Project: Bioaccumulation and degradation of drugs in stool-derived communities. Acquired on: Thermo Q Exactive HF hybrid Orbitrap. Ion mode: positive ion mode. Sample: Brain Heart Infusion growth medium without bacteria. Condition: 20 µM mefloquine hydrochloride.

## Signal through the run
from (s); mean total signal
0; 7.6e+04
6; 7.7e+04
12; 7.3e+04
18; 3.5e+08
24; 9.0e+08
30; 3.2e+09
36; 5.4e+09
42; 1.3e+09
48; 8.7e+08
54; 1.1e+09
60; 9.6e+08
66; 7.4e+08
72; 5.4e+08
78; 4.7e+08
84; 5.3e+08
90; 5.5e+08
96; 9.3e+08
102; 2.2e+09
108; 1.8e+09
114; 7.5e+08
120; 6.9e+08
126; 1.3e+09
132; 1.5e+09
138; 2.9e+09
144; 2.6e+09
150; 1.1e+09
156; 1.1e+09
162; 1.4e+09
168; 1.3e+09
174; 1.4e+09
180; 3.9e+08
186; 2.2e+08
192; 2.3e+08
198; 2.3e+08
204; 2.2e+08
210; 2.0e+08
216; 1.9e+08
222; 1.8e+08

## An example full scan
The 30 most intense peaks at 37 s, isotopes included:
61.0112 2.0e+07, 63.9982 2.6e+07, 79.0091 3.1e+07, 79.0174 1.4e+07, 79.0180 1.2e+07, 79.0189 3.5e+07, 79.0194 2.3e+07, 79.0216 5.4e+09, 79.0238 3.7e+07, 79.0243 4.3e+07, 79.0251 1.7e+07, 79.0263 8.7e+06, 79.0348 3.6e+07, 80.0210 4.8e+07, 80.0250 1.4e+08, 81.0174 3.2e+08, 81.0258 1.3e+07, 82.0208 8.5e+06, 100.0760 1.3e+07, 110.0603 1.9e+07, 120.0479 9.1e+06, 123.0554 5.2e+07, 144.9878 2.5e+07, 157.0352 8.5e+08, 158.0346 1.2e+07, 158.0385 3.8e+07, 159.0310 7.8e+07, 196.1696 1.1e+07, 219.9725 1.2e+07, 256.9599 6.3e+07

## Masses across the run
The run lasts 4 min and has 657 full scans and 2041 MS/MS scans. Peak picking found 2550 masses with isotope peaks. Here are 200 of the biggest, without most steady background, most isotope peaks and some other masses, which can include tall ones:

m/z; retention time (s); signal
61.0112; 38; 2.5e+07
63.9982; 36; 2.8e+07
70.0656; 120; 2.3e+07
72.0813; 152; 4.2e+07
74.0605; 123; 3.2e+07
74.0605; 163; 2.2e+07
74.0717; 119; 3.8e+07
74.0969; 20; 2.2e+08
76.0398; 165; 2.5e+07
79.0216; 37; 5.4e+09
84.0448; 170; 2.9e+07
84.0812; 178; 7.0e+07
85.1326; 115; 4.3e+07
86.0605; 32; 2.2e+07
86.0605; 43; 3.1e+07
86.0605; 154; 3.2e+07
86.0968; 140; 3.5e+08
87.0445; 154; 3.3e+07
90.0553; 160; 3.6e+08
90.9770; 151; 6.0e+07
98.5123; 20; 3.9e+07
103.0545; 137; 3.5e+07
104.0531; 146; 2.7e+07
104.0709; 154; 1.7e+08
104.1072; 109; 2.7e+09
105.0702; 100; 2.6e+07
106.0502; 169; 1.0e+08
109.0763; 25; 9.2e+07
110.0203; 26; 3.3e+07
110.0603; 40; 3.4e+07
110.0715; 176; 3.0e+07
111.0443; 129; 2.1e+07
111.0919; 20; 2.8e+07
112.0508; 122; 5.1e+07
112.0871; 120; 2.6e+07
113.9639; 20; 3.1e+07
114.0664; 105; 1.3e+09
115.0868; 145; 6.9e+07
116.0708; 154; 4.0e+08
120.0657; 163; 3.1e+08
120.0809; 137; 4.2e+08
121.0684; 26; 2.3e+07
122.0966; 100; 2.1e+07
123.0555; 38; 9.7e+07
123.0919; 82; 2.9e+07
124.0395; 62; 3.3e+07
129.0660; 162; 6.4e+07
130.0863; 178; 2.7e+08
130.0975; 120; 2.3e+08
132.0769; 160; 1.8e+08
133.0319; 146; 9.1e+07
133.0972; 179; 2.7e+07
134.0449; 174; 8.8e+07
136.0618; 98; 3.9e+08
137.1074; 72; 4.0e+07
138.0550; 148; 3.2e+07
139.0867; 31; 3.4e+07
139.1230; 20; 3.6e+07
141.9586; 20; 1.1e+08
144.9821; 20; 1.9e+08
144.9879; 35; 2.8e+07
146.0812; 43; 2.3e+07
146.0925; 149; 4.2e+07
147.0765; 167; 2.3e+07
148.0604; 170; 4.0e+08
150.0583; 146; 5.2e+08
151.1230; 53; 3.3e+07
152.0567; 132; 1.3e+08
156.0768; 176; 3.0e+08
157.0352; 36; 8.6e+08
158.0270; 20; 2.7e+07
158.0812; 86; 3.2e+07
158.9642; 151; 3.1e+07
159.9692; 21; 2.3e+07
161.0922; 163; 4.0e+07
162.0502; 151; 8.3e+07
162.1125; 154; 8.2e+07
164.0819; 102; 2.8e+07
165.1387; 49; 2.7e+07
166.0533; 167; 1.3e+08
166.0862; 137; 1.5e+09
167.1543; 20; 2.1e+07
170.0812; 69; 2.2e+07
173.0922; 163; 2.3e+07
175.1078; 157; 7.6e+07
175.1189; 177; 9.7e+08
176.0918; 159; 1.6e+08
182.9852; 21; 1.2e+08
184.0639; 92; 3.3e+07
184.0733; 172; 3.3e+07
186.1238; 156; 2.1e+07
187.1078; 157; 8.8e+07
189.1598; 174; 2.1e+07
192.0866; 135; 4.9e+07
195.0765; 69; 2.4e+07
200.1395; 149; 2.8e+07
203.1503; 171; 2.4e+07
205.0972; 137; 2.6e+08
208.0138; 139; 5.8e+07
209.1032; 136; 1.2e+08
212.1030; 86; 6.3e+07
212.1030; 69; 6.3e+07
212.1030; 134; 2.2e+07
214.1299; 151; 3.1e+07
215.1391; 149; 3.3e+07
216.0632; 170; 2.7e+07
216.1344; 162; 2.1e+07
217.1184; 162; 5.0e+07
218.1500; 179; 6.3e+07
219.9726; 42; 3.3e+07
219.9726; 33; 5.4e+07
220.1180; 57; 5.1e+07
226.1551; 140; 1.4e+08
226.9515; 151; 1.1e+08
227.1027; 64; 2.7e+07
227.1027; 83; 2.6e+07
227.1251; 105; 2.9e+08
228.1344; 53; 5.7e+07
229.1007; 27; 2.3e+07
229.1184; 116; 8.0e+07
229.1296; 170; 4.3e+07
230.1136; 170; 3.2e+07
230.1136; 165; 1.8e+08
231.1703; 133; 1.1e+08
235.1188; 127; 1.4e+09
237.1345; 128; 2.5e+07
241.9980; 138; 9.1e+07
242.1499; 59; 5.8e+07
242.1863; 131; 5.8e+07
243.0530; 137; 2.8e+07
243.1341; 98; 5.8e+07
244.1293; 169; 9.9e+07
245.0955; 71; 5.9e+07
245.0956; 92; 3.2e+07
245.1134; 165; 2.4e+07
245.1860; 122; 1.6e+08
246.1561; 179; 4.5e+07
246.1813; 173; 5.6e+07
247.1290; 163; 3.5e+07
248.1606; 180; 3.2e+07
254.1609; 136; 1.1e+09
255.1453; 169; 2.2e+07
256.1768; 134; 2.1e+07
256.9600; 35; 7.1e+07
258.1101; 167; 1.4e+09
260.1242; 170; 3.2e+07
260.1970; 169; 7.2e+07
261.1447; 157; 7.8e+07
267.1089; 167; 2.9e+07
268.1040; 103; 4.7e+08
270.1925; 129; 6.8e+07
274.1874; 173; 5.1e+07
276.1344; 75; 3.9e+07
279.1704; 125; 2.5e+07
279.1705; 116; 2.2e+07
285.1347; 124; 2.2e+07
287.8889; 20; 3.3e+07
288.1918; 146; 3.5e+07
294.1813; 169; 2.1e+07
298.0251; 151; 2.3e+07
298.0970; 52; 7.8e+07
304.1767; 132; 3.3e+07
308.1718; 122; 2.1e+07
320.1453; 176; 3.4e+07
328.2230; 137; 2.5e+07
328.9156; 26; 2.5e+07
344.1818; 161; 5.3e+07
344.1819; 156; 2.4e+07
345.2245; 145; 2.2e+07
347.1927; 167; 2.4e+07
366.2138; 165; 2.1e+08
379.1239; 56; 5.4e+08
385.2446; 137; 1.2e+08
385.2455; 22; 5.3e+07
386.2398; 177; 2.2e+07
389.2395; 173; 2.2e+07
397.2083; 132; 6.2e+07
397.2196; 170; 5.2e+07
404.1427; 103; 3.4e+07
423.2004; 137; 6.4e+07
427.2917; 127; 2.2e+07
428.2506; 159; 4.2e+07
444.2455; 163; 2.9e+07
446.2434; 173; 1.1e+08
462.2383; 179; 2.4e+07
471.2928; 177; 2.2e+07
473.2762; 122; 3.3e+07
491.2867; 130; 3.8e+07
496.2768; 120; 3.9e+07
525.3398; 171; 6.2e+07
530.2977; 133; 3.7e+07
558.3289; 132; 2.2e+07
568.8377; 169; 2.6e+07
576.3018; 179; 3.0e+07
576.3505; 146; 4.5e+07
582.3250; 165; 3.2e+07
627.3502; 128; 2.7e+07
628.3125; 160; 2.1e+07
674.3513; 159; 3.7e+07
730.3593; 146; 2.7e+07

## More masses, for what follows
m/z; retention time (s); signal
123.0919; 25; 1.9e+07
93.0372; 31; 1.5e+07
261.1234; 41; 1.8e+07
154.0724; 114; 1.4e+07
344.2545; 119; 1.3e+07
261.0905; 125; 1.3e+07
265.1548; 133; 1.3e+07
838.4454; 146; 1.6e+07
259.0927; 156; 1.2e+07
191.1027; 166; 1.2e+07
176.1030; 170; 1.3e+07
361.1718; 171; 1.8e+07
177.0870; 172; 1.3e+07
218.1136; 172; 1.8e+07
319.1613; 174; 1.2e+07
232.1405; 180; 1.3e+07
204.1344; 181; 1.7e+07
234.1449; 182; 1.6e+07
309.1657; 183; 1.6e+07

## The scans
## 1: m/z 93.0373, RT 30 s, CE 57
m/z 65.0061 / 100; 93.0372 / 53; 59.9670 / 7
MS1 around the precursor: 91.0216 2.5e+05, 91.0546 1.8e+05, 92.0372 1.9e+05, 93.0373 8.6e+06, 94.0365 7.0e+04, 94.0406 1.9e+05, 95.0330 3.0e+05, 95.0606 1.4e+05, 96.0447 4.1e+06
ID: [M+H]+ of C3H8OS; best candidate, uncertain: 1-methylsulfinylethane, CCS(C)=O.
Chance of each structure for C3H8OS [M+H]+: 1-methylsulfinylethane, CCS(C)=O, p=51%; not listed, p=49%
Peak formulas, by exact mass: 65.0061 CH5OS+ (loss of C2H4); 93.0372 C3H9OS+ (precursor)

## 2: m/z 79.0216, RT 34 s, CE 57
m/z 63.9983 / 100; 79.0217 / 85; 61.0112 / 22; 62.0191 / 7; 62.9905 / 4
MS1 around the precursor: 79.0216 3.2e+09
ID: C2H6OS, seen as [M+H]+; assigned to Dimethyl sulfoxide, C[S+](C)[O-].
Chance of each structure for C2H6OS [M+H]+: Dimethyl sulfoxide, C[S+](C)[O-], p=90%; not listed, p=10%
Peak formulas, by exact mass: 61.0112 C2H5S+ (loss of H2O); 79.0217 C2H7OS+ (precursor)

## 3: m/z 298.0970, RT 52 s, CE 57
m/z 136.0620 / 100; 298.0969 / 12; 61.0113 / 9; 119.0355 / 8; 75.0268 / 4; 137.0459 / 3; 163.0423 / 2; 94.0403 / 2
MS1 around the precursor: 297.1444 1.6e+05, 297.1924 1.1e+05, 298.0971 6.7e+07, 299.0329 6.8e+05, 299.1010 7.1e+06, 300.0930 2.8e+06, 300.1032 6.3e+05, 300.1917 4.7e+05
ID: [M+H]+ of 5'-methylthioadenosine (C11H15N5O3S); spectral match. CSCC1OC(n2cnc3c(N)ncnc32)C(O)C1O.
Peak formulas, by exact mass: 61.0113 C2H5S+; 75.0268 C3H7S+; 94.0403 C4H4N3+; 119.0355 C5H3N4+ (loss of C6H13NO3S); 136.0620 C5H6N5+ protonated adenine; 137.0459 C5H5N4O+ (loss of C6H11NO2S); 298.0969 C11H16N5O3S+ (precursor)

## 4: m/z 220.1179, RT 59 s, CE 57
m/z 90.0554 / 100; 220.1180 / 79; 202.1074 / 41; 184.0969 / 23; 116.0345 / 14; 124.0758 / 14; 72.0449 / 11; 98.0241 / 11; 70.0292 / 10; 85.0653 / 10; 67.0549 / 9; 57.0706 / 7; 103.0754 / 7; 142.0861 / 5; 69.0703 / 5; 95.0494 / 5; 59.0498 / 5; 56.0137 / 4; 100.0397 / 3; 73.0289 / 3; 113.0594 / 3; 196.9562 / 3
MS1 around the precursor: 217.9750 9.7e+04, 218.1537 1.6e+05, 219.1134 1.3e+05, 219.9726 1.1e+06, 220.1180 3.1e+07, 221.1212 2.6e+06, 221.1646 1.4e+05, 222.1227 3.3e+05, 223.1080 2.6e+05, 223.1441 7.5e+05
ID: Level 2: pantothenic acid | C9H17NO5 | [M+H]+ | CC(C)(CO)C(O)C(=O)NCCC(=O)O.
Peak formulas, by exact mass: 57.0706 C4H9+ (loss of C5H9NO5); 59.0498 C3H7O+ (loss of C6H11NO4); 67.0549 C5H7+ (loss of C4H11NO5); 69.0703 C5H9+ (loss of C4H9NO5); 70.0292 C3H4NO+ (loss of C6H14O4); 72.0449 C3H6NO+ (loss of C6H12O4); 73.0289 C3H5O2+ (loss of C6H13NO3); 85.0653 C5H9O+ (loss of C4H9NO4); 90.0554 C3H8NO2+ (loss of C6H10O3); 95.0494 C6H7O+; 98.0241 C4H4NO2+; 100.0397 C4H6NO2+ (loss of C5H12O3); 103.0754 C5H11O2+ (loss of C4H7NO3); 113.0594 C6H9O2+ (loss of C3H9NO3); 116.0345 C4H6NO3+ (loss of C5H12O2); 124.0758 C7H10NO+; 142.0861 C7H12NO2+ (loss of C2H6O3); 184.0969 C9H14NO3+ (loss of 2 H2O); 202.1074 C9H16NO4+ (loss of H2O); 220.1180 C9H18NO5+ (precursor)

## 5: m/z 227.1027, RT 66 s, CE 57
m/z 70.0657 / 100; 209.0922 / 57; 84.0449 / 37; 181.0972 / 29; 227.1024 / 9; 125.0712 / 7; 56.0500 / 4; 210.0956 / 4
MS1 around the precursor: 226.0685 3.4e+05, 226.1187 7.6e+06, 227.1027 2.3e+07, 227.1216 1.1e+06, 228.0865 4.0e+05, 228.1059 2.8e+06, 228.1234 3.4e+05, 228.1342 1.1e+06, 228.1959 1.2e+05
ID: [M+H]+ of C10H14N2O4; a weak lead is Cyclo(Pro-Glu), O=C(O)CCC1NC(=O)C2CCCN2C1=O or something close to it.
Peak formulas, by exact mass: 56.0500 C3H6N+ (loss of C7H9NO4); 70.0657 C4H8N+ (loss of C6H7NO4); 84.0449 C4H6NO+ (loss of C6H9NO3); 125.0712 C6H9N2O+ (loss of C4H6O3); 181.0972 C9H13N2O2+ (loss of CH2O2); 209.0922 C10H13N2O3+ (loss of H2O); 227.1024 C10H15N2O4+ (precursor)

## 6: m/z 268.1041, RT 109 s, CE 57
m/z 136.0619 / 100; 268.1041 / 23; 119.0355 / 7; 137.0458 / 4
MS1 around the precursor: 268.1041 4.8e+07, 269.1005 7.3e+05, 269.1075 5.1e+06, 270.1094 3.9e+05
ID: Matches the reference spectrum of Adenosine. Formula C10H13N5O4, ion [M+H]+, structure Nc1ncnc2c1ncn2C1OC(CO)C(O)C1O. (Nucleosides, nucleotides, and analogues / Purine nucleosides).
Peak formulas, by exact mass: 119.0355 C5H3N4+ (loss of C5H11NO4); 136.0619 C5H6N5+ protonated adenine; 137.0458 C5H5N4O+ (loss of C5H9NO3); 268.1041 C10H14N5O4+ (precursor)

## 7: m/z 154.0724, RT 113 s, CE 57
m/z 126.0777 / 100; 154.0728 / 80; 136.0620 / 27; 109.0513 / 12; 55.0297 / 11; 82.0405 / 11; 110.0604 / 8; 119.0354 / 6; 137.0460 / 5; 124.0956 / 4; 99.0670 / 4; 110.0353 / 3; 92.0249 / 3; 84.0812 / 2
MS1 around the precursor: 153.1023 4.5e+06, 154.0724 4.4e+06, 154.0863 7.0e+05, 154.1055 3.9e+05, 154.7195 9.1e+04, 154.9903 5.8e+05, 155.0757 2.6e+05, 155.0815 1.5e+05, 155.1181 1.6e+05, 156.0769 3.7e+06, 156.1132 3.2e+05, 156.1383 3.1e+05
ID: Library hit: Nc1ncnc(N)c1NC=O; C5H7N5O; [M+H]+. Belongs to Diazines.
Peak formulas, by exact mass: 55.0297 C2H3N2+ (loss of C3H5N3O); 82.0405 C3H4N3+ (loss of C2H4N2O); 92.0249 C4H2N3+ (loss of CH6N2O); 109.0513 C4H5N4+ (loss of CH3NO); 110.0353 C4H4N3O+ (loss of CH4N2); 119.0354 C5H3N4+ (loss of H2O + NH3); 136.0620 C5H6N5+ (loss of H2O); 137.0460 C5H5N4O+ (loss of NH3); 154.0728 C5H8N5O+ (precursor)

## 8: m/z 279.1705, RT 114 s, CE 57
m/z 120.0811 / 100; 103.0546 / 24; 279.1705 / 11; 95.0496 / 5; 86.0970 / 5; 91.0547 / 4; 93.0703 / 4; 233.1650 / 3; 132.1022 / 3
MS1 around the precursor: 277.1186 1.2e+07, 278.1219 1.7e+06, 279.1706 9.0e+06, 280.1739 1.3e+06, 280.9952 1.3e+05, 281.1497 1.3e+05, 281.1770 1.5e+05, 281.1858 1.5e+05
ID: [M+H]+ of C15H22N2O3; a weak lead is 2-[[(2S)-2-amino-3-phenylpropanoyl]amino]hexanoic acid, CCCCC(NC(=O)C(N)Cc1ccccc1)C(=O)O or something close to it.
Peak formulas, by exact mass: 86.0970 C5H12N+ (loss of C10H11NO3); 95.0496 C6H7O+ (loss of C9H16N2O2); 103.0546 C8H7+ (loss of C7H16N2O3); 120.0811 C8H10N+ (loss of C7H13NO3); 279.1705 C15H23N2O3+ (precursor)

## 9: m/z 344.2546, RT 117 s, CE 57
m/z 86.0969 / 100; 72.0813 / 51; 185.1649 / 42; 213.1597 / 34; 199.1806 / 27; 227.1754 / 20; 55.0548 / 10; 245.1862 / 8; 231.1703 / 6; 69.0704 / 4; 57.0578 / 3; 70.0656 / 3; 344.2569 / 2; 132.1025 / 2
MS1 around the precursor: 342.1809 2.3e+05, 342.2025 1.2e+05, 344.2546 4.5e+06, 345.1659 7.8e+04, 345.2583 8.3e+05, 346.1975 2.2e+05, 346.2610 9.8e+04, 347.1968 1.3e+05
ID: [M+H]+ of C17H33N3O4; a weak lead is Val-Leu-Ile, CCC(C)C(NC(=O)C(CC(C)C)NC(=O)C(N)C(C)C)C(=O)O or something close to it. Class: Polypeptides.
Peak formulas, by exact mass: 55.0548 C4H7+; 69.0704 C5H9+; 72.0813 C4H10N+; 86.0969 C5H12N+; 185.1649 C10H21N2O+ (loss of C7H13NO3); 199.1806 C11H23N2O+ (loss of C6H11NO3); 213.1597 C11H21N2O2+ (loss of C6H13NO2); 227.1754 C12H23N2O2+ (loss of C5H11NO2); 231.1703 C11H23N2O3+ (loss of C6H11NO); 245.1862 C12H25N2O3+ (loss of C5H9NO); 344.2569 C17H34N3O4+ (precursor)

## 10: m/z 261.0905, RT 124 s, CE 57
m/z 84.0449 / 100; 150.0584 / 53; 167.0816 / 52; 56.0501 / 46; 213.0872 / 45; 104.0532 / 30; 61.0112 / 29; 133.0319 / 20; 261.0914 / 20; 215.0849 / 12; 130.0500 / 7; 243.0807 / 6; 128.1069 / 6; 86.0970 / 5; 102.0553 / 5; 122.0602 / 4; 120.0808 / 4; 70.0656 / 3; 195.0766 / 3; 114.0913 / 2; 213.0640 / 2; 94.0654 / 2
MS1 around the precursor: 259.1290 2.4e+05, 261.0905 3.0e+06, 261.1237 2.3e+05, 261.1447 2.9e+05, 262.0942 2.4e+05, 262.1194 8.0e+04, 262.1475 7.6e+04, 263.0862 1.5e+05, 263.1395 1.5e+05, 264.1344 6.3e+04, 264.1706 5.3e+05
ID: Tentative: PyroGlu-Met (C10H16N2O4S, [M+H]+), CSCCC(NC(=O)C1CCC(=O)N1)C(=O)O, or a close isomer. Belongs to Carboxylic acids and derivatives.
Peak formulas, by exact mass: 84.0449 C4H6NO+ (loss of C6H11NO3S); 86.0970 C5H12N+ (loss of C5H5NO4S); 94.0654 C6H8N+ (loss of C4H9NO4S); 102.0553 C4H8NO2+ (loss of C6H9NO2S); 104.0532 C4H10NS+ (loss of C6H7NO4); 120.0808 C8H10N+ (loss of C2H7NO4S); 122.0602 C7H8NO+ (loss of C3H9NO3S); 130.0500 C5H8NO3+ (loss of C5H9NOS); 133.0319 C5H9O2S+ (loss of C5H8N2O2); 150.0584 C5H12NO2S+ (loss of C5H5NO2); 167.0816 C8H11N2O2+ (loss of C2H6O2S); 195.0766 C9H11N2O3+; 213.0872 C9H13N2O4+ (loss of CH4S); 215.0849 C9H15N2O2S+ (loss of CH2O2); 243.0807 C10H15N2O3S+ (loss of H2O); 261.0914 C10H17N2O4S+ (precursor)

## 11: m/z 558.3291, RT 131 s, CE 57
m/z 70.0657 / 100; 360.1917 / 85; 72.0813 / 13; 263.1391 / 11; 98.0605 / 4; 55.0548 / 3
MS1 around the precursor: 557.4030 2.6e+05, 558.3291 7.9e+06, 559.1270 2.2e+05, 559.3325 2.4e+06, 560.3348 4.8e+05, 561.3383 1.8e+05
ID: Likely CC(C)C(N)C(=O)NC(C(=O)N1CCCC1C(=O)N1CCCC1C(=O)NC(Cc1ccccc1)C(=O)O)C(C)C or a close isomer (C29H43N5O6, [M+H]+). Class: Polypeptides.
Peak formulas, by exact mass: 70.0657 C4H8N+; 72.0813 C4H10N+; 98.0605 C5H8NO+; 263.1391 C14H19N2O3+; 360.1917 C19H26N3O4+ (loss of C10H18N2O2)

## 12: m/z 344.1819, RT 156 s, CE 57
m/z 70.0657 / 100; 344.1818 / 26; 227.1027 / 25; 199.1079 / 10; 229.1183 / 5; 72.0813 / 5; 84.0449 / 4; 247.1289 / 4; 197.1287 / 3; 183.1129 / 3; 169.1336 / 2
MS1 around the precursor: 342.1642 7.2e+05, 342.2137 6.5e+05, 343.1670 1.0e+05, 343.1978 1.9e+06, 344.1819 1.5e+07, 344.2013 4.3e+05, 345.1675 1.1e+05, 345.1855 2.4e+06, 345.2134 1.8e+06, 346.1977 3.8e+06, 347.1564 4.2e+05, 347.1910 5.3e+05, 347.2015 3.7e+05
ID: Likely Pro-Glu-Val, CC(C)C(NC(=O)C(CCC(=O)O)NC(=O)C1CCCN1)C(=O)O or a close isomer (C15H25N3O6, [M+H]+). Class: Carboxylic acids and derivatives.
Peak formulas, by exact mass: 70.0657 C4H8N+; 72.0813 C4H10N+; 199.1079 C9H15N2O3+ (loss of C6H11NO3); 227.1027 C10H15N2O4+ (loss of C5H11NO2); 229.1183 C10H17N2O4+ (loss of C5H9NO2); 344.1818 C15H26N3O6+ (precursor)

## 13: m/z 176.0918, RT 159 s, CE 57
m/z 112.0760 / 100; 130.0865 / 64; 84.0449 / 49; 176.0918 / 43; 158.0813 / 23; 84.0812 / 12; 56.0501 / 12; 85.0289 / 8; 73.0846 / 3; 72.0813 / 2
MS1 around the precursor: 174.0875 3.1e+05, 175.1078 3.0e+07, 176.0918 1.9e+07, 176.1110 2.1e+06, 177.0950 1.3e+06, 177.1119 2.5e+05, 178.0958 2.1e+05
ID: [M+H]+ of C7H13NO4; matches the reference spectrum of CCNC(CCC(=O)O)C(=O)O.
Peak formulas, by exact mass: 84.0449 C4H6NO+ (loss of C3H8O3); 84.0812 C5H10N+ (loss of C2H4O4); 85.0289 C4H5O2+ (loss of C3H9NO2); 112.0760 C6H10NO+ (loss of CH2O2 + H2O); 130.0865 C6H12NO2+ (loss of CH2O2); 158.0813 C7H12NO3+ (loss of H2O); 176.0918 C7H14NO4+ (precursor)

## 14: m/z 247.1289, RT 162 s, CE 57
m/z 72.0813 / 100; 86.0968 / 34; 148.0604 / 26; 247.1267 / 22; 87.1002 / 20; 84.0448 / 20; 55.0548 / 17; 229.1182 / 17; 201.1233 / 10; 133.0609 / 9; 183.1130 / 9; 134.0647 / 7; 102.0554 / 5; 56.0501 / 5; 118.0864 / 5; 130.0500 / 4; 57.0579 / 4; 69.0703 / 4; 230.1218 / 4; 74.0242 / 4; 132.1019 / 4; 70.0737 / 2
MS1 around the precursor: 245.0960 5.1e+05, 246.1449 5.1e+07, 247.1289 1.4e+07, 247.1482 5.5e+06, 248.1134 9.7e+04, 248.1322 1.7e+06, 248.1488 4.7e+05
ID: [M+H]+ of C10H18N2O5. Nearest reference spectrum Val-Glu, CC(C)C(N)C(=O)NC(CCC(=O)O)C(=O)O; the fit is partial, so an isomer is as likely. (Organic acids and derivatives / Carboxylic acids and derivatives).
Peak formulas, by exact mass: 55.0548 C4H7+ (loss of C6H12N2O5); 72.0813 C4H10N+ (loss of C6H9NO5); 84.0448 C4H6NO+ (loss of C6H13NO4); 102.0554 C4H8NO2+ (loss of C6H11NO3); 130.0500 C5H8NO3+ (loss of C5H11NO2); 148.0604 C5H10NO4+ (loss of C5H9NO); 247.1267 C10H19N2O5+ (precursor)

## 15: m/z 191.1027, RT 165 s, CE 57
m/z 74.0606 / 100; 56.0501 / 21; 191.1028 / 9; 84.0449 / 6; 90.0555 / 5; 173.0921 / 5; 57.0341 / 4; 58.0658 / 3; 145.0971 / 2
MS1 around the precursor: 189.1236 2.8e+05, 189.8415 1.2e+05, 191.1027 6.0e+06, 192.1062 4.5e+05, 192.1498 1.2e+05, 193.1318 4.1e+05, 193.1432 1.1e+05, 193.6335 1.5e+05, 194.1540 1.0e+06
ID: [M+H]+ of C7H14N2O4; a weak lead is H-thr-ala-oh, CC(NC(=O)C(N)C(C)O)C(=O)O or something close to it. Class: Carboxylic acids and derivatives.
Peak formulas, by exact mass: 56.0501 C3H6N+ (loss of C4H9NO4); 57.0341 C3H5O+ (loss of C4H10N2O3); 74.0606 C3H8NO+ (loss of C4H7NO3); 84.0449 C4H6NO+ (loss of C3H9NO3); 90.0555 C3H8NO2+ (loss of C4H7NO2); 173.0921 C7H13N2O3+ (loss of H2O); 191.1028 C7H15N2O4+ (precursor)

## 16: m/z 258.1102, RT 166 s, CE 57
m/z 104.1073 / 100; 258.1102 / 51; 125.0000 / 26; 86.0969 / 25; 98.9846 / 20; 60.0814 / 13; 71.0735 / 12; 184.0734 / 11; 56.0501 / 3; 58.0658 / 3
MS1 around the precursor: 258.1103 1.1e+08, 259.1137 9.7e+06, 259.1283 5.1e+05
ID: Putatively Glycero-3-phosphocholine (C8H20NO6P, [M+H]+): C[N+](C)(C)CCOP(=O)([O-])OCC(O)CO.
Peak formulas, by exact mass: 56.0501 C3H6N+; 58.0658 C3H8N+; 60.0814 C3H10N+ (loss of C5H11O6P); 86.0969 C5H12N+ (loss of C3H9O6P); 98.9846 H4O4P+ (loss of C8H17NO2); 104.1073 C5H14NO+ (loss of C3H7O5P); 125.0000 C2H6O4P+ (loss of C6H15NO2); 184.0734 C5H15NO4P+ (loss of C3H6O2); 258.1102 C8H21NO6P+ (precursor)

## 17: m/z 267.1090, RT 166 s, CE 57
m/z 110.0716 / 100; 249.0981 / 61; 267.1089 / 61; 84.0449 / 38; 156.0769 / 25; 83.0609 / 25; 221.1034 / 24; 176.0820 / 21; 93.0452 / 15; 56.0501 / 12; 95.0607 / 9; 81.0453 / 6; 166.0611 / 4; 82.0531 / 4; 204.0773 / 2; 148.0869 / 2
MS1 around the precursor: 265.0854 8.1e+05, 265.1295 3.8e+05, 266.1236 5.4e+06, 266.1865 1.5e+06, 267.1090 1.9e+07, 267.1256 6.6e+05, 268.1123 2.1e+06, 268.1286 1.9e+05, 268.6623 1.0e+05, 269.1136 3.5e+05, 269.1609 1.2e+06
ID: [M+H]+ of C11H14N4O4; a weak lead is O=C1CCC(C(=O)NC(Cc2cnc[nH]2)C(=O)O)N1 or something close to it. Class: Carboxylic acids and derivatives.
Peak formulas, by exact mass: 56.0501 C3H6N+; 81.0453 C4H5N2+ (loss of C7H10N2O4); 83.0609 C4H7N2+ (loss of C7H8N2O4); 84.0449 C4H6NO+ (loss of C7H9N3O3); 93.0452 C5H5N2+ (loss of C6H10N2O4); 95.0607 C5H7N2+ (loss of C6H8N2O4); 110.0716 C5H8N3+ (loss of C6H7NO4); 156.0769 C6H10N3O2+ (loss of C5H5NO2); 176.0820 C9H10N3O+ (loss of C2H5NO3); 221.1034 C10H13N4O2+ (loss of CH2O2); 249.0981 C11H13N4O3+ (loss of H2O); 267.1089 C11H15N4O4+ (precursor)

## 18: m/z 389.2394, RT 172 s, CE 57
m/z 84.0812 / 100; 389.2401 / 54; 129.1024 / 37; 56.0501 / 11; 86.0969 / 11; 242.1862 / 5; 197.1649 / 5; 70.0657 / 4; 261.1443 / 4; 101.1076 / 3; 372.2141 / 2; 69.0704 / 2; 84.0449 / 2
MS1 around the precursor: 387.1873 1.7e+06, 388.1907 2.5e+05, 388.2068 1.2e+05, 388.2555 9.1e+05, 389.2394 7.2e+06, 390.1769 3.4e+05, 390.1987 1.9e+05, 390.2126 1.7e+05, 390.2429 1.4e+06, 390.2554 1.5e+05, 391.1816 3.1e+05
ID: [M+H]+ of C17H32N4O6; a weak lead is Lys-Ile-Glu, CCC(C)C(NC(=O)C(N)CCCCN)C(=O)NC(CCC(=O)O)C(=O)O or something close to it. Class: Polypeptides.
Chance of each structure for C17H32N4O6 [M+H]+: Lys-Ile-Glu, CCC(C)C(NC(=O)C(N)CCCCN)C(=O)NC(CCC(=O)O)C(=O)O, p=30%; Lys-Leu-Glu, CC(C)CC(NC(=O)C(N)CCCCN)C(=O)NC(CCC(=O)O)C(=O)O, p=11%; not listed, p=59%
Peak formulas, by exact mass: 56.0501 C3H6N+; 84.0812 C5H10N+; 86.0969 C5H12N+; 129.1024 C6H13N2O+; 197.1649 C11H21N2O+ (loss of C6H12N2O5); 242.1862 C12H24N3O2+ (loss of C5H9NO4); 389.2401 C17H33N4O6+ (precursor)

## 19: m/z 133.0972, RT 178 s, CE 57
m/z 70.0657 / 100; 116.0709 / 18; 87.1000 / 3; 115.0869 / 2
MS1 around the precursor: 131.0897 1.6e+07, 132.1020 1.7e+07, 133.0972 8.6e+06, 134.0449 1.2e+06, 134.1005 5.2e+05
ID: [M+H]+ of C5H12N2O2, probably Ornithine, NCCCC(N)C(=O)O. Class: Carboxylic acids and derivatives.
Chance of each structure for C5H12N2O2 [M+H]+: Ornithine, NCCCC(N)C(=O)O, p=83%; not listed, p=17%
Peak formulas, by exact mass: 70.0657 C4H8N+ (loss of CH5NO2); 116.0709 C5H10NO2+ (loss of NH3)

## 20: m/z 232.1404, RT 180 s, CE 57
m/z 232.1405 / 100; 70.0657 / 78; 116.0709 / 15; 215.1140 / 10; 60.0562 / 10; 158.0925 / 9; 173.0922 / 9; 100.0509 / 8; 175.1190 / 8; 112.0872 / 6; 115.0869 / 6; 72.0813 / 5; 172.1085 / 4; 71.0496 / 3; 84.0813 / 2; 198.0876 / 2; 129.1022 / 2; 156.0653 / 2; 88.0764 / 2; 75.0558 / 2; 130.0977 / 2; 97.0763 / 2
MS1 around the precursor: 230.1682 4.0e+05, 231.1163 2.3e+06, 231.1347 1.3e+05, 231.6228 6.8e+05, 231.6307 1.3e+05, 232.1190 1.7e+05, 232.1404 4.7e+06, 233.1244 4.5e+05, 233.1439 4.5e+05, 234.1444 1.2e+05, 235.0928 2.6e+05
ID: [M+H]+ of C8H17N5O3; a weak lead is Gly-Arg, N=C(N)NCCCC(NC(=O)CN)C(=O)O or something close to it. Class: Carboxylic acids and derivatives.
Peak formulas, by exact mass: 70.0657 C4H8N+ (loss of C4H10N4O3); 71.0496 C4H7O+ (loss of C4H11N5O2); 72.0813 C4H10N+ (loss of C4H8N4O3); 100.0509 C3H6N3O+ (loss of C5H12N2O2); 112.0872 C5H10N3+ (loss of C3H8N2O3); 115.0869 C5H11N2O+ (loss of C3H7N3O2); 116.0709 C5H10NO2+ (loss of C3H8N4O); 158.0925 C6H12N3O2+ (loss of C2H6N2O); 172.1085 C7H14N3O2+ (loss of CH4N2O); 173.0922 C7H13N2O3+ (loss of CH5N3); 175.1190 C6H15N4O2+ (loss of C2H3NO); 215.1140 C8H15N4O3+ (loss of NH3); 232.1405 C8H18N5O3+ (precursor)

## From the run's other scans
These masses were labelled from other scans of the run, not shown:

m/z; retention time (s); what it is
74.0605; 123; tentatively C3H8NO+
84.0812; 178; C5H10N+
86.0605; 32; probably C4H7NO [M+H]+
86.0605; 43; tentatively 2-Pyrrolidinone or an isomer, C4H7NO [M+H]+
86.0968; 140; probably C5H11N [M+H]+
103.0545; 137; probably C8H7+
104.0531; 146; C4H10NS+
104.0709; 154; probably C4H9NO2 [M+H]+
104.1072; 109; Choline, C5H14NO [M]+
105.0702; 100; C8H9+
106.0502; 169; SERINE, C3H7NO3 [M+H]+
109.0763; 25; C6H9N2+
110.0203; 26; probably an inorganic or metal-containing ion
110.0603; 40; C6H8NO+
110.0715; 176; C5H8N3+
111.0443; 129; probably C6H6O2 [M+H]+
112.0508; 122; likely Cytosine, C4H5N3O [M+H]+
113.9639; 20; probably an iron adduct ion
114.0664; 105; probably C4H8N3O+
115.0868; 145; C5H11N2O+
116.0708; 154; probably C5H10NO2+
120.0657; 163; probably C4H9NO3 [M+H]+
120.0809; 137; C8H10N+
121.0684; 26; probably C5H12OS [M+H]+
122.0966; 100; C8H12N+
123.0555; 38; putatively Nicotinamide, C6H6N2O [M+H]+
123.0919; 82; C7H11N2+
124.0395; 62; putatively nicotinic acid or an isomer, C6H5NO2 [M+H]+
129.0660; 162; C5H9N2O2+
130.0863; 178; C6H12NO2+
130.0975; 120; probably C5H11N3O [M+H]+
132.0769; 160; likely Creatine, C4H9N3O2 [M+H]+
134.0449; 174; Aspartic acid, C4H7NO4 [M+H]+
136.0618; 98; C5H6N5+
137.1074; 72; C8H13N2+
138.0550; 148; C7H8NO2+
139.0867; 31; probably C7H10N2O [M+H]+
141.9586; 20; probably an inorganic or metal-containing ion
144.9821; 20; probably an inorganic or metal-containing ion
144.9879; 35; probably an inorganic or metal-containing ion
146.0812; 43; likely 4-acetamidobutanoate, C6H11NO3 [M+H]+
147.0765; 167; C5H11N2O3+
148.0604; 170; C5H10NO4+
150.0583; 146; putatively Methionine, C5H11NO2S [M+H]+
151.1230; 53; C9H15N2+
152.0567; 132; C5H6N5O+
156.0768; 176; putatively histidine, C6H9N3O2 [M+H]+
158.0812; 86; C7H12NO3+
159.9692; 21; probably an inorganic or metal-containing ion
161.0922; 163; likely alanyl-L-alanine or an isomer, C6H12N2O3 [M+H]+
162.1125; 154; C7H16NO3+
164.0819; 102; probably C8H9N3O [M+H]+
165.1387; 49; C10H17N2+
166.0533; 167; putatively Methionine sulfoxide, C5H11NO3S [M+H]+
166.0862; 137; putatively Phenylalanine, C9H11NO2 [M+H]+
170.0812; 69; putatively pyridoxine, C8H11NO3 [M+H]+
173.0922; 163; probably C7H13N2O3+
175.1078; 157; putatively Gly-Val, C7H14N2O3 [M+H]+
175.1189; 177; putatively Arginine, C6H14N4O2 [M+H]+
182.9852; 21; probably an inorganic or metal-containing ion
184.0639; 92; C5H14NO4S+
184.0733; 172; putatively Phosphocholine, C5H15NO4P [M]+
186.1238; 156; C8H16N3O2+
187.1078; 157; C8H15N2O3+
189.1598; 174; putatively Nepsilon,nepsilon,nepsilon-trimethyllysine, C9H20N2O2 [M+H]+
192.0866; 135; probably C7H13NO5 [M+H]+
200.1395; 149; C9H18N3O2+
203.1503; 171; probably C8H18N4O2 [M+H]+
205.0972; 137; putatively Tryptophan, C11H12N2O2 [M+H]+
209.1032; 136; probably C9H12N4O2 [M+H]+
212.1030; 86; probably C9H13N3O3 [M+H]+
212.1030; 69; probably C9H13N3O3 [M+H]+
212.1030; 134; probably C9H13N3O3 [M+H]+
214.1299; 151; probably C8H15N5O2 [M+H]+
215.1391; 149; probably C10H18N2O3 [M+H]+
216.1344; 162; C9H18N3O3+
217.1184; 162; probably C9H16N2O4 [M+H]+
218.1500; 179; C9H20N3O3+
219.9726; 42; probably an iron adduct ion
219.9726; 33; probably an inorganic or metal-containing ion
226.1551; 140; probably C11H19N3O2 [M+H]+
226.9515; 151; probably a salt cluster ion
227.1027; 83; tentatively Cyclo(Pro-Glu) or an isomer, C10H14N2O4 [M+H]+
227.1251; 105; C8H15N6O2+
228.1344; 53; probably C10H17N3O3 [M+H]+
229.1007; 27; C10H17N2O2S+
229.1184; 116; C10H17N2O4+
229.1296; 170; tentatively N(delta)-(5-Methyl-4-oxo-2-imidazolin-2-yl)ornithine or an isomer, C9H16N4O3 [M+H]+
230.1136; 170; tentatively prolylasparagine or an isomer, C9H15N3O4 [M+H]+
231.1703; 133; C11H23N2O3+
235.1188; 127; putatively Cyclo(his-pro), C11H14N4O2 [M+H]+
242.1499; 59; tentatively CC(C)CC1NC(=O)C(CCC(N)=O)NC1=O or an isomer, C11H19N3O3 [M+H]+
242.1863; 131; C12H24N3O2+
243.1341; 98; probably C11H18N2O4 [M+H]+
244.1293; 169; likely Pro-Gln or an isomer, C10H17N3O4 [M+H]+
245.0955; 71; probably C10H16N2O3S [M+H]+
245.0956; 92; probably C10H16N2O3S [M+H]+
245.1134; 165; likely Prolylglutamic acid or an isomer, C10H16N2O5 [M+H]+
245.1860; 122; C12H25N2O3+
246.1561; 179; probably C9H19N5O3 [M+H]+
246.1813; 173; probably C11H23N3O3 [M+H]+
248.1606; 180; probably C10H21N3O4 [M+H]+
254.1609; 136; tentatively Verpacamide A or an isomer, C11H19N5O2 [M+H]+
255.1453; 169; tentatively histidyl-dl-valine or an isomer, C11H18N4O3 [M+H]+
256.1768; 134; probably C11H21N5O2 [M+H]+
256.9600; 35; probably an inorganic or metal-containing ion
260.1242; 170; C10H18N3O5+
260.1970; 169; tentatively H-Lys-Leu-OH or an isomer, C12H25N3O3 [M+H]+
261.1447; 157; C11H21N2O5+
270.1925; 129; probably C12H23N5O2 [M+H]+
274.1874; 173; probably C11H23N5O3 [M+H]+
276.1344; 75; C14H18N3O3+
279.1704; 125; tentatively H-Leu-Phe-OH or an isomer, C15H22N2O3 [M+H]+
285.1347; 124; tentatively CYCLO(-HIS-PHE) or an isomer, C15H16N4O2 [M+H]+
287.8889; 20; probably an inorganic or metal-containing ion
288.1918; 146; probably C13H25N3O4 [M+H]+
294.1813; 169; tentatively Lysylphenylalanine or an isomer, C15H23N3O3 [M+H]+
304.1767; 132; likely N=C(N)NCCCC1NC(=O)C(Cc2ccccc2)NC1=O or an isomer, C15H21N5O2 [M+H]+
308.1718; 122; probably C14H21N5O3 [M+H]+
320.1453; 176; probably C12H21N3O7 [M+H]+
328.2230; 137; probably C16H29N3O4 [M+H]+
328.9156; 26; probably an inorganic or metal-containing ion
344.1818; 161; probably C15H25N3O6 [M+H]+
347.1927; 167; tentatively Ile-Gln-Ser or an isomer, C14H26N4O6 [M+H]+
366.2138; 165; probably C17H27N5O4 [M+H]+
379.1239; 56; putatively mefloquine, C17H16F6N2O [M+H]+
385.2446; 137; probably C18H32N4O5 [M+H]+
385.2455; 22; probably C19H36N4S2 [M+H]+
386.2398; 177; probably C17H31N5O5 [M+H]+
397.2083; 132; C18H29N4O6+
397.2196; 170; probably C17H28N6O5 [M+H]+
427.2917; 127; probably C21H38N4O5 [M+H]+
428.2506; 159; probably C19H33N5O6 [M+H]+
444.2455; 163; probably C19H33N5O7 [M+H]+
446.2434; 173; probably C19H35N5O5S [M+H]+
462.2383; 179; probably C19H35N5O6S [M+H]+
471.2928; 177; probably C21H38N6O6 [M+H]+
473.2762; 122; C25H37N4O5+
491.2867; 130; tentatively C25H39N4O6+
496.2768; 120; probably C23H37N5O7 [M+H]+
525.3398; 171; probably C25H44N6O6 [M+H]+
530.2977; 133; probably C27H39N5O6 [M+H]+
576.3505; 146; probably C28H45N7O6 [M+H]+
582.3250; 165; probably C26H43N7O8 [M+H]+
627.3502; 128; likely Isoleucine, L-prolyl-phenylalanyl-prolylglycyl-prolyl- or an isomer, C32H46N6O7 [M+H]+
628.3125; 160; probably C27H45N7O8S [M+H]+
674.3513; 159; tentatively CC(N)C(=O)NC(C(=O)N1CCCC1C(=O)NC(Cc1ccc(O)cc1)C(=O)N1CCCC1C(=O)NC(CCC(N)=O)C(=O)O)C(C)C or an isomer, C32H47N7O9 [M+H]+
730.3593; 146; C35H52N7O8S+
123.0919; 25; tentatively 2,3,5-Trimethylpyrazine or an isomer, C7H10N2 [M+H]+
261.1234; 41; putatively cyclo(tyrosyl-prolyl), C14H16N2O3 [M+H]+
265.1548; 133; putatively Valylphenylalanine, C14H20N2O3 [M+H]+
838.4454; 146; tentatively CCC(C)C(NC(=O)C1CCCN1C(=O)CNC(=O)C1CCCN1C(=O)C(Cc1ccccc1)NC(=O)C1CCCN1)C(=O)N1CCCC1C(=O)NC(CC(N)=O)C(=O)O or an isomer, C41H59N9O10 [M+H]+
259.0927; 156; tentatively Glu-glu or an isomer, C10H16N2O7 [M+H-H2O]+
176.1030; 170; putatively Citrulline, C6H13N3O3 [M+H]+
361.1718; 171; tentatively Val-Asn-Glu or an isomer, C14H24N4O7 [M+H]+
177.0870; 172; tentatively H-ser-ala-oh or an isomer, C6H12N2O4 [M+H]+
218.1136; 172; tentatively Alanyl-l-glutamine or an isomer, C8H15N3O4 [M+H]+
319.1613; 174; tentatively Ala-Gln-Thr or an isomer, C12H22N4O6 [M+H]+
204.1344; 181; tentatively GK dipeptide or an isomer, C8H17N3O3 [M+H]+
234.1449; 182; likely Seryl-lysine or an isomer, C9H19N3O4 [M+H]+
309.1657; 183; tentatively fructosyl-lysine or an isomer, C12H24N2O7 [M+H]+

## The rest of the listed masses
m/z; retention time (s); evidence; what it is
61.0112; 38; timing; probably [M+H-H2O]+ of the molecule that gives 79.0216 (Dimethyl sulfoxide), usually a lab contaminant
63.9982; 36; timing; probably an in-source fragment of the molecule that gives 79.0216 (Dimethyl sulfoxide), usually a lab contaminant
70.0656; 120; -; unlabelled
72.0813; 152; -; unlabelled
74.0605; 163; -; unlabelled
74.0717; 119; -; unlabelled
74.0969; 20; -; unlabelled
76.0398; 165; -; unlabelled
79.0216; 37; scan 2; Dimethyl sulfoxide, C2H6OS [M+H]+, usually a lab contaminant
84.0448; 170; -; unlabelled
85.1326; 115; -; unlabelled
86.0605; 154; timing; probably [M+H-H2O]+ of the molecule that gives 104.0709 (C4H9NO2)
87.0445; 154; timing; probably [M+H-NH3]+ of the molecule that gives 104.0709 (C4H9NO2)
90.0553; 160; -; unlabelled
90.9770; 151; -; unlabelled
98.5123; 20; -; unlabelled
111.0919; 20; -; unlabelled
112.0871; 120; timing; probably [M+H-H2O]+ of the molecule that gives 130.0975 (C5H11N3O)
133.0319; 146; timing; probably [M+H-NH3]+ of the molecule that gives 150.0583 (putatively Methionine)
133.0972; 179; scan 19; likely Ornithine, C5H12N2O2 [M+H]+
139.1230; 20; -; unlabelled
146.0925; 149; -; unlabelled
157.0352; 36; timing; probably [2M+H]+ of the molecule that gives 79.0216 (Dimethyl sulfoxide), usually a lab contaminant
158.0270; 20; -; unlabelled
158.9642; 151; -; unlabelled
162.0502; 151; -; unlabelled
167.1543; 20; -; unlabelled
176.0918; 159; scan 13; putatively CCNC(CCC(=O)O)C(=O)O, C7H13NO4 [M+H]+
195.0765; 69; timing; probably [M+H-NH3]+ of the molecule that gives 212.1030 (C9H13N3O3)
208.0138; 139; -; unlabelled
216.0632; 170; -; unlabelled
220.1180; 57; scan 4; putatively pantothenic acid, C9H17NO5 [M+H]+
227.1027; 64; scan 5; tentatively Cyclo(Pro-Glu) or an isomer, C10H14N2O4 [M+H]+
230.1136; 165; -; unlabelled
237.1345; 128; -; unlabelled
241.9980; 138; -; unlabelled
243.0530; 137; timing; probably [M+K]+ of the molecule that gives 205.0972 (putatively Tryptophan)
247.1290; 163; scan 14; tentatively Val-Glu or an isomer, C10H18N2O5 [M+H]+
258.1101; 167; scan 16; putatively Glycero-3-phosphocholine, C8H20NO6P [M+H]+
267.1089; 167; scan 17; tentatively O=C1CCC(C(=O)NC(Cc2cnc[nH]2)C(=O)O)N1 or an isomer, C11H14N4O4 [M+H]+
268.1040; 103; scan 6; putatively Adenosine, C10H13N5O4 [M+H]+
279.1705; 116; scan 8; tentatively 2-[[(2S)-2-amino-3-phenylpropanoyl]amino]hexanoic acid or an isomer, C15H22N2O3 [M+H]+
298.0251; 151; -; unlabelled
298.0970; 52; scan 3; putatively 5'-methylthioadenosine, C11H15N5O3S [M+H]+
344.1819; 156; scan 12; likely Pro-Glu-Val or an isomer, C15H25N3O6 [M+H]+
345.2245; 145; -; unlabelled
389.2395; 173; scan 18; tentatively Lys-Ile-Glu or an isomer, C17H32N4O6 [M+H]+
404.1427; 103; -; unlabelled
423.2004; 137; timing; probably [M+K]+ of the molecule that gives 385.2446 (C18H32N4O5)
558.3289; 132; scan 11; likely CC(C)C(N)C(=O)NC(C(=O)N1CCCC1C(=O)N1CCCC1C(=O)NC(Cc1ccccc1)C(=O)O)C(C)C or an isomer, C29H43N5O6 [M+H]+
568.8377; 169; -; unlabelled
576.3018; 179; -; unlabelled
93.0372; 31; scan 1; tentatively 1-methylsulfinylethane, C3H8OS [M+H]+
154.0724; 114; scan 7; putatively Nc1ncnc(N)c1NC=O, C5H7N5O [M+H]+
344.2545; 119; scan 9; tentatively Val-Leu-Ile or an isomer, C17H33N3O4 [M+H]+
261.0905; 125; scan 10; tentatively PyroGlu-Met or an isomer, C10H16N2O4S [M+H]+
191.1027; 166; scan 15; tentatively H-thr-ala-oh or an isomer, C7H14N2O4 [M+H]+
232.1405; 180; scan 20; tentatively Gly-Arg or an isomer, C8H17N5O3 [M+H]+

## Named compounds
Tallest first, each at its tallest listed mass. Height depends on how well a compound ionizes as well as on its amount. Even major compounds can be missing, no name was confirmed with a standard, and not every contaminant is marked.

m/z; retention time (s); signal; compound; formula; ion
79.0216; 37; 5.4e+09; Dimethyl sulfoxide, usually a lab contaminant; C2H6OS; [M+H]+
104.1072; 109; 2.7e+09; Choline; C5H14NO; [M]+
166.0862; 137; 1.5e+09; putatively Phenylalanine; C9H11NO2; [M+H]+
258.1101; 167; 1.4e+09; putatively Glycero-3-phosphocholine; C8H20NO6P; [M+H]+
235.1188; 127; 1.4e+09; putatively Cyclo(his-pro); C11H14N4O2; [M+H]+
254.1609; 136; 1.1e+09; tentatively Verpacamide A or an isomer; C11H19N5O2; [M+H]+
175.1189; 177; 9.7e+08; putatively Arginine; C6H14N4O2; [M+H]+
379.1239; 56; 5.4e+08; putatively mefloquine; C17H16F6N2O; [M+H]+
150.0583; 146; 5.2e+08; putatively Methionine; C5H11NO2S; [M+H]+
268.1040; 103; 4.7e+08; putatively Adenosine; C10H13N5O4; [M+H]+
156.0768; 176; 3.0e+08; putatively histidine; C6H9N3O2; [M+H]+
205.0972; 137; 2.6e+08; putatively Tryptophan; C11H12N2O2; [M+H]+
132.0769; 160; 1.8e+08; likely Creatine; C4H9N3O2; [M+H]+
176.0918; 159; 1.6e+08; putatively CCNC(CCC(=O)O)C(=O)O; C7H13NO4; [M+H]+
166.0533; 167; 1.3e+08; putatively Methionine sulfoxide; C5H11NO3S; [M+H]+
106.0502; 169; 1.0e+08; SERINE; C3H7NO3; [M+H]+
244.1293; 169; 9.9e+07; likely Pro-Gln or an isomer; C10H17N3O4; [M+H]+
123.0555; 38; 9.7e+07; putatively Nicotinamide; C6H6N2O; [M+H]+
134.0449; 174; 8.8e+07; Aspartic acid; C4H7NO4; [M+H]+
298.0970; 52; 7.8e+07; putatively 5'-methylthioadenosine; C11H15N5O3S; [M+H]+
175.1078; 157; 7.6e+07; putatively Gly-Val; C7H14N2O3; [M+H]+
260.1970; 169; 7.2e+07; tentatively H-Lys-Leu-OH or an isomer; C12H25N3O3; [M+H]+
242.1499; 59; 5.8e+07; tentatively CC(C)CC1NC(=O)C(CCC(N)=O)NC1=O or an isomer; C11H19N3O3; [M+H]+
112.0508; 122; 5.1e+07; likely Cytosine; C4H5N3O; [M+H]+
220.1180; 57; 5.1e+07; putatively pantothenic acid; C9H17NO5; [M+H]+
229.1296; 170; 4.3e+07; tentatively N(delta)-(5-Methyl-4-oxo-2-imidazolin-2-yl)ornithine or an isomer; C9H16N4O3; [M+H]+
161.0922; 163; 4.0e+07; likely alanyl-L-alanine or an isomer; C6H12N2O3; [M+H]+
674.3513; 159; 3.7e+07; tentatively CC(N)C(=O)NC(C(=O)N1CCCC1C(=O)NC(Cc1ccc(O)cc1)C(=O)N1CCCC1C(=O)NC(CCC(N)=O)C(=O)O)C(C)C or an isomer; C32H47N7O9; [M+H]+
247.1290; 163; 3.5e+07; tentatively Val-Glu or an isomer; C10H18N2O5; [M+H]+
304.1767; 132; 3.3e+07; likely N=C(N)NCCCC1NC(=O)C(Cc2ccccc2)NC1=O or an isomer; C15H21N5O2; [M+H]+
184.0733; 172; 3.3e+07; putatively Phosphocholine; C5H15NO4P; [M]+
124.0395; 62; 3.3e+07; putatively nicotinic acid or an isomer; C6H5NO2; [M+H]+
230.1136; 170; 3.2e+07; tentatively prolylasparagine or an isomer; C9H15N3O4; [M+H]+
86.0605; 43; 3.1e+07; tentatively 2-Pyrrolidinone or an isomer; C4H7NO; [M+H]+
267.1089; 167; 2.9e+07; tentatively O=C1CCC(C(=O)NC(Cc2cnc[nH]2)C(=O)O)N1 or an isomer; C11H14N4O4; [M+H]+
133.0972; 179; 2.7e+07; likely Ornithine; C5H12N2O2; [M+H]+
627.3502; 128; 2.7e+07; likely Isoleucine, L-prolyl-phenylalanyl-prolylglycyl-prolyl- or an isomer; C32H46N6O7; [M+H]+
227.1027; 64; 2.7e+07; tentatively Cyclo(Pro-Glu) or an isomer; C10H14N2O4; [M+H]+
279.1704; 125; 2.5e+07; tentatively H-Leu-Phe-OH or an isomer; C15H22N2O3; [M+H]+
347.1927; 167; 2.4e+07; tentatively Ile-Gln-Ser or an isomer; C14H26N4O6; [M+H]+
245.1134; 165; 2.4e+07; likely Prolylglutamic acid or an isomer; C10H16N2O5; [M+H]+
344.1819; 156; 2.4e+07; likely Pro-Glu-Val or an isomer; C15H25N3O6; [M+H]+
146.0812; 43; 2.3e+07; likely 4-acetamidobutanoate; C6H11NO3; [M+H]+
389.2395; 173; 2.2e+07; tentatively Lys-Ile-Glu or an isomer; C17H32N4O6; [M+H]+
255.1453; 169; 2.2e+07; tentatively histidyl-dl-valine or an isomer; C11H18N4O3; [M+H]+
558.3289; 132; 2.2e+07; likely CC(C)C(N)C(=O)NC(C(=O)N1CCCC1C(=O)N1CCCC1C(=O)NC(Cc1ccccc1)C(=O)O)C(C)C or an isomer; C29H43N5O6; [M+H]+
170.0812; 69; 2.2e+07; putatively pyridoxine; C8H11NO3; [M+H]+
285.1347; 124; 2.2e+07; tentatively CYCLO(-HIS-PHE) or an isomer; C15H16N4O2; [M+H]+
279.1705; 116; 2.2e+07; tentatively 2-[[(2S)-2-amino-3-phenylpropanoyl]amino]hexanoic acid or an isomer; C15H22N2O3; [M+H]+
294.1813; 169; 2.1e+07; tentatively Lysylphenylalanine or an isomer; C15H23N3O3; [M+H]+
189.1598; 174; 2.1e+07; putatively Nepsilon,nepsilon,nepsilon-trimethyllysine; C9H20N2O2; [M+H]+
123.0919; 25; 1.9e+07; tentatively 2,3,5-Trimethylpyrazine or an isomer; C7H10N2; [M+H]+
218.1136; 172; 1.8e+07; tentatively Alanyl-l-glutamine or an isomer; C8H15N3O4; [M+H]+
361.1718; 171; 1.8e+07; tentatively Val-Asn-Glu or an isomer; C14H24N4O7; [M+H]+
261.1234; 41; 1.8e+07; putatively cyclo(tyrosyl-prolyl); C14H16N2O3; [M+H]+
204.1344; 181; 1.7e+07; tentatively GK dipeptide or an isomer; C8H17N3O3; [M+H]+
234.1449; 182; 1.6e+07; likely Seryl-lysine or an isomer; C9H19N3O4; [M+H]+
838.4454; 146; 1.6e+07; tentatively CCC(C)C(NC(=O)C1CCCN1C(=O)CNC(=O)C1CCCN1C(=O)C(Cc1ccccc1)NC(=O)C1CCCN1)C(=O)N1CCCC1C(=O)NC(CC(N)=O)C(=O)O or an isomer; C41H59N9O10; [M+H]+
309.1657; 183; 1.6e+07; tentatively fructosyl-lysine or an isomer; C12H24N2O7; [M+H]+
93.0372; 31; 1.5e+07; tentatively 1-methylsulfinylethane; C3H8OS; [M+H]+
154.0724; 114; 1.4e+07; putatively Nc1ncnc(N)c1NC=O; C5H7N5O; [M+H]+
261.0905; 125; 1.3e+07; tentatively PyroGlu-Met or an isomer; C10H16N2O4S; [M+H]+
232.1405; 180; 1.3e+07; tentatively Gly-Arg or an isomer; C8H17N5O3; [M+H]+
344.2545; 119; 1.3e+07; tentatively Val-Leu-Ile or an isomer; C17H33N3O4; [M+H]+
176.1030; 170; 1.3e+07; putatively Citrulline; C6H13N3O3; [M+H]+
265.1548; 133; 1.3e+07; putatively Valylphenylalanine; C14H20N2O3; [M+H]+
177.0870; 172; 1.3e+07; tentatively H-ser-ala-oh or an isomer; C6H12N2O4; [M+H]+
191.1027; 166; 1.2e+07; tentatively H-thr-ala-oh or an isomer; C7H14N2O4; [M+H]+
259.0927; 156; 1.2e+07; tentatively Glu-glu or an isomer; C10H16N2O7; [M+H-H2O]+
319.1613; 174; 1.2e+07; tentatively Ala-Gln-Thr or an isomer; C12H22N4O6; [M+H]+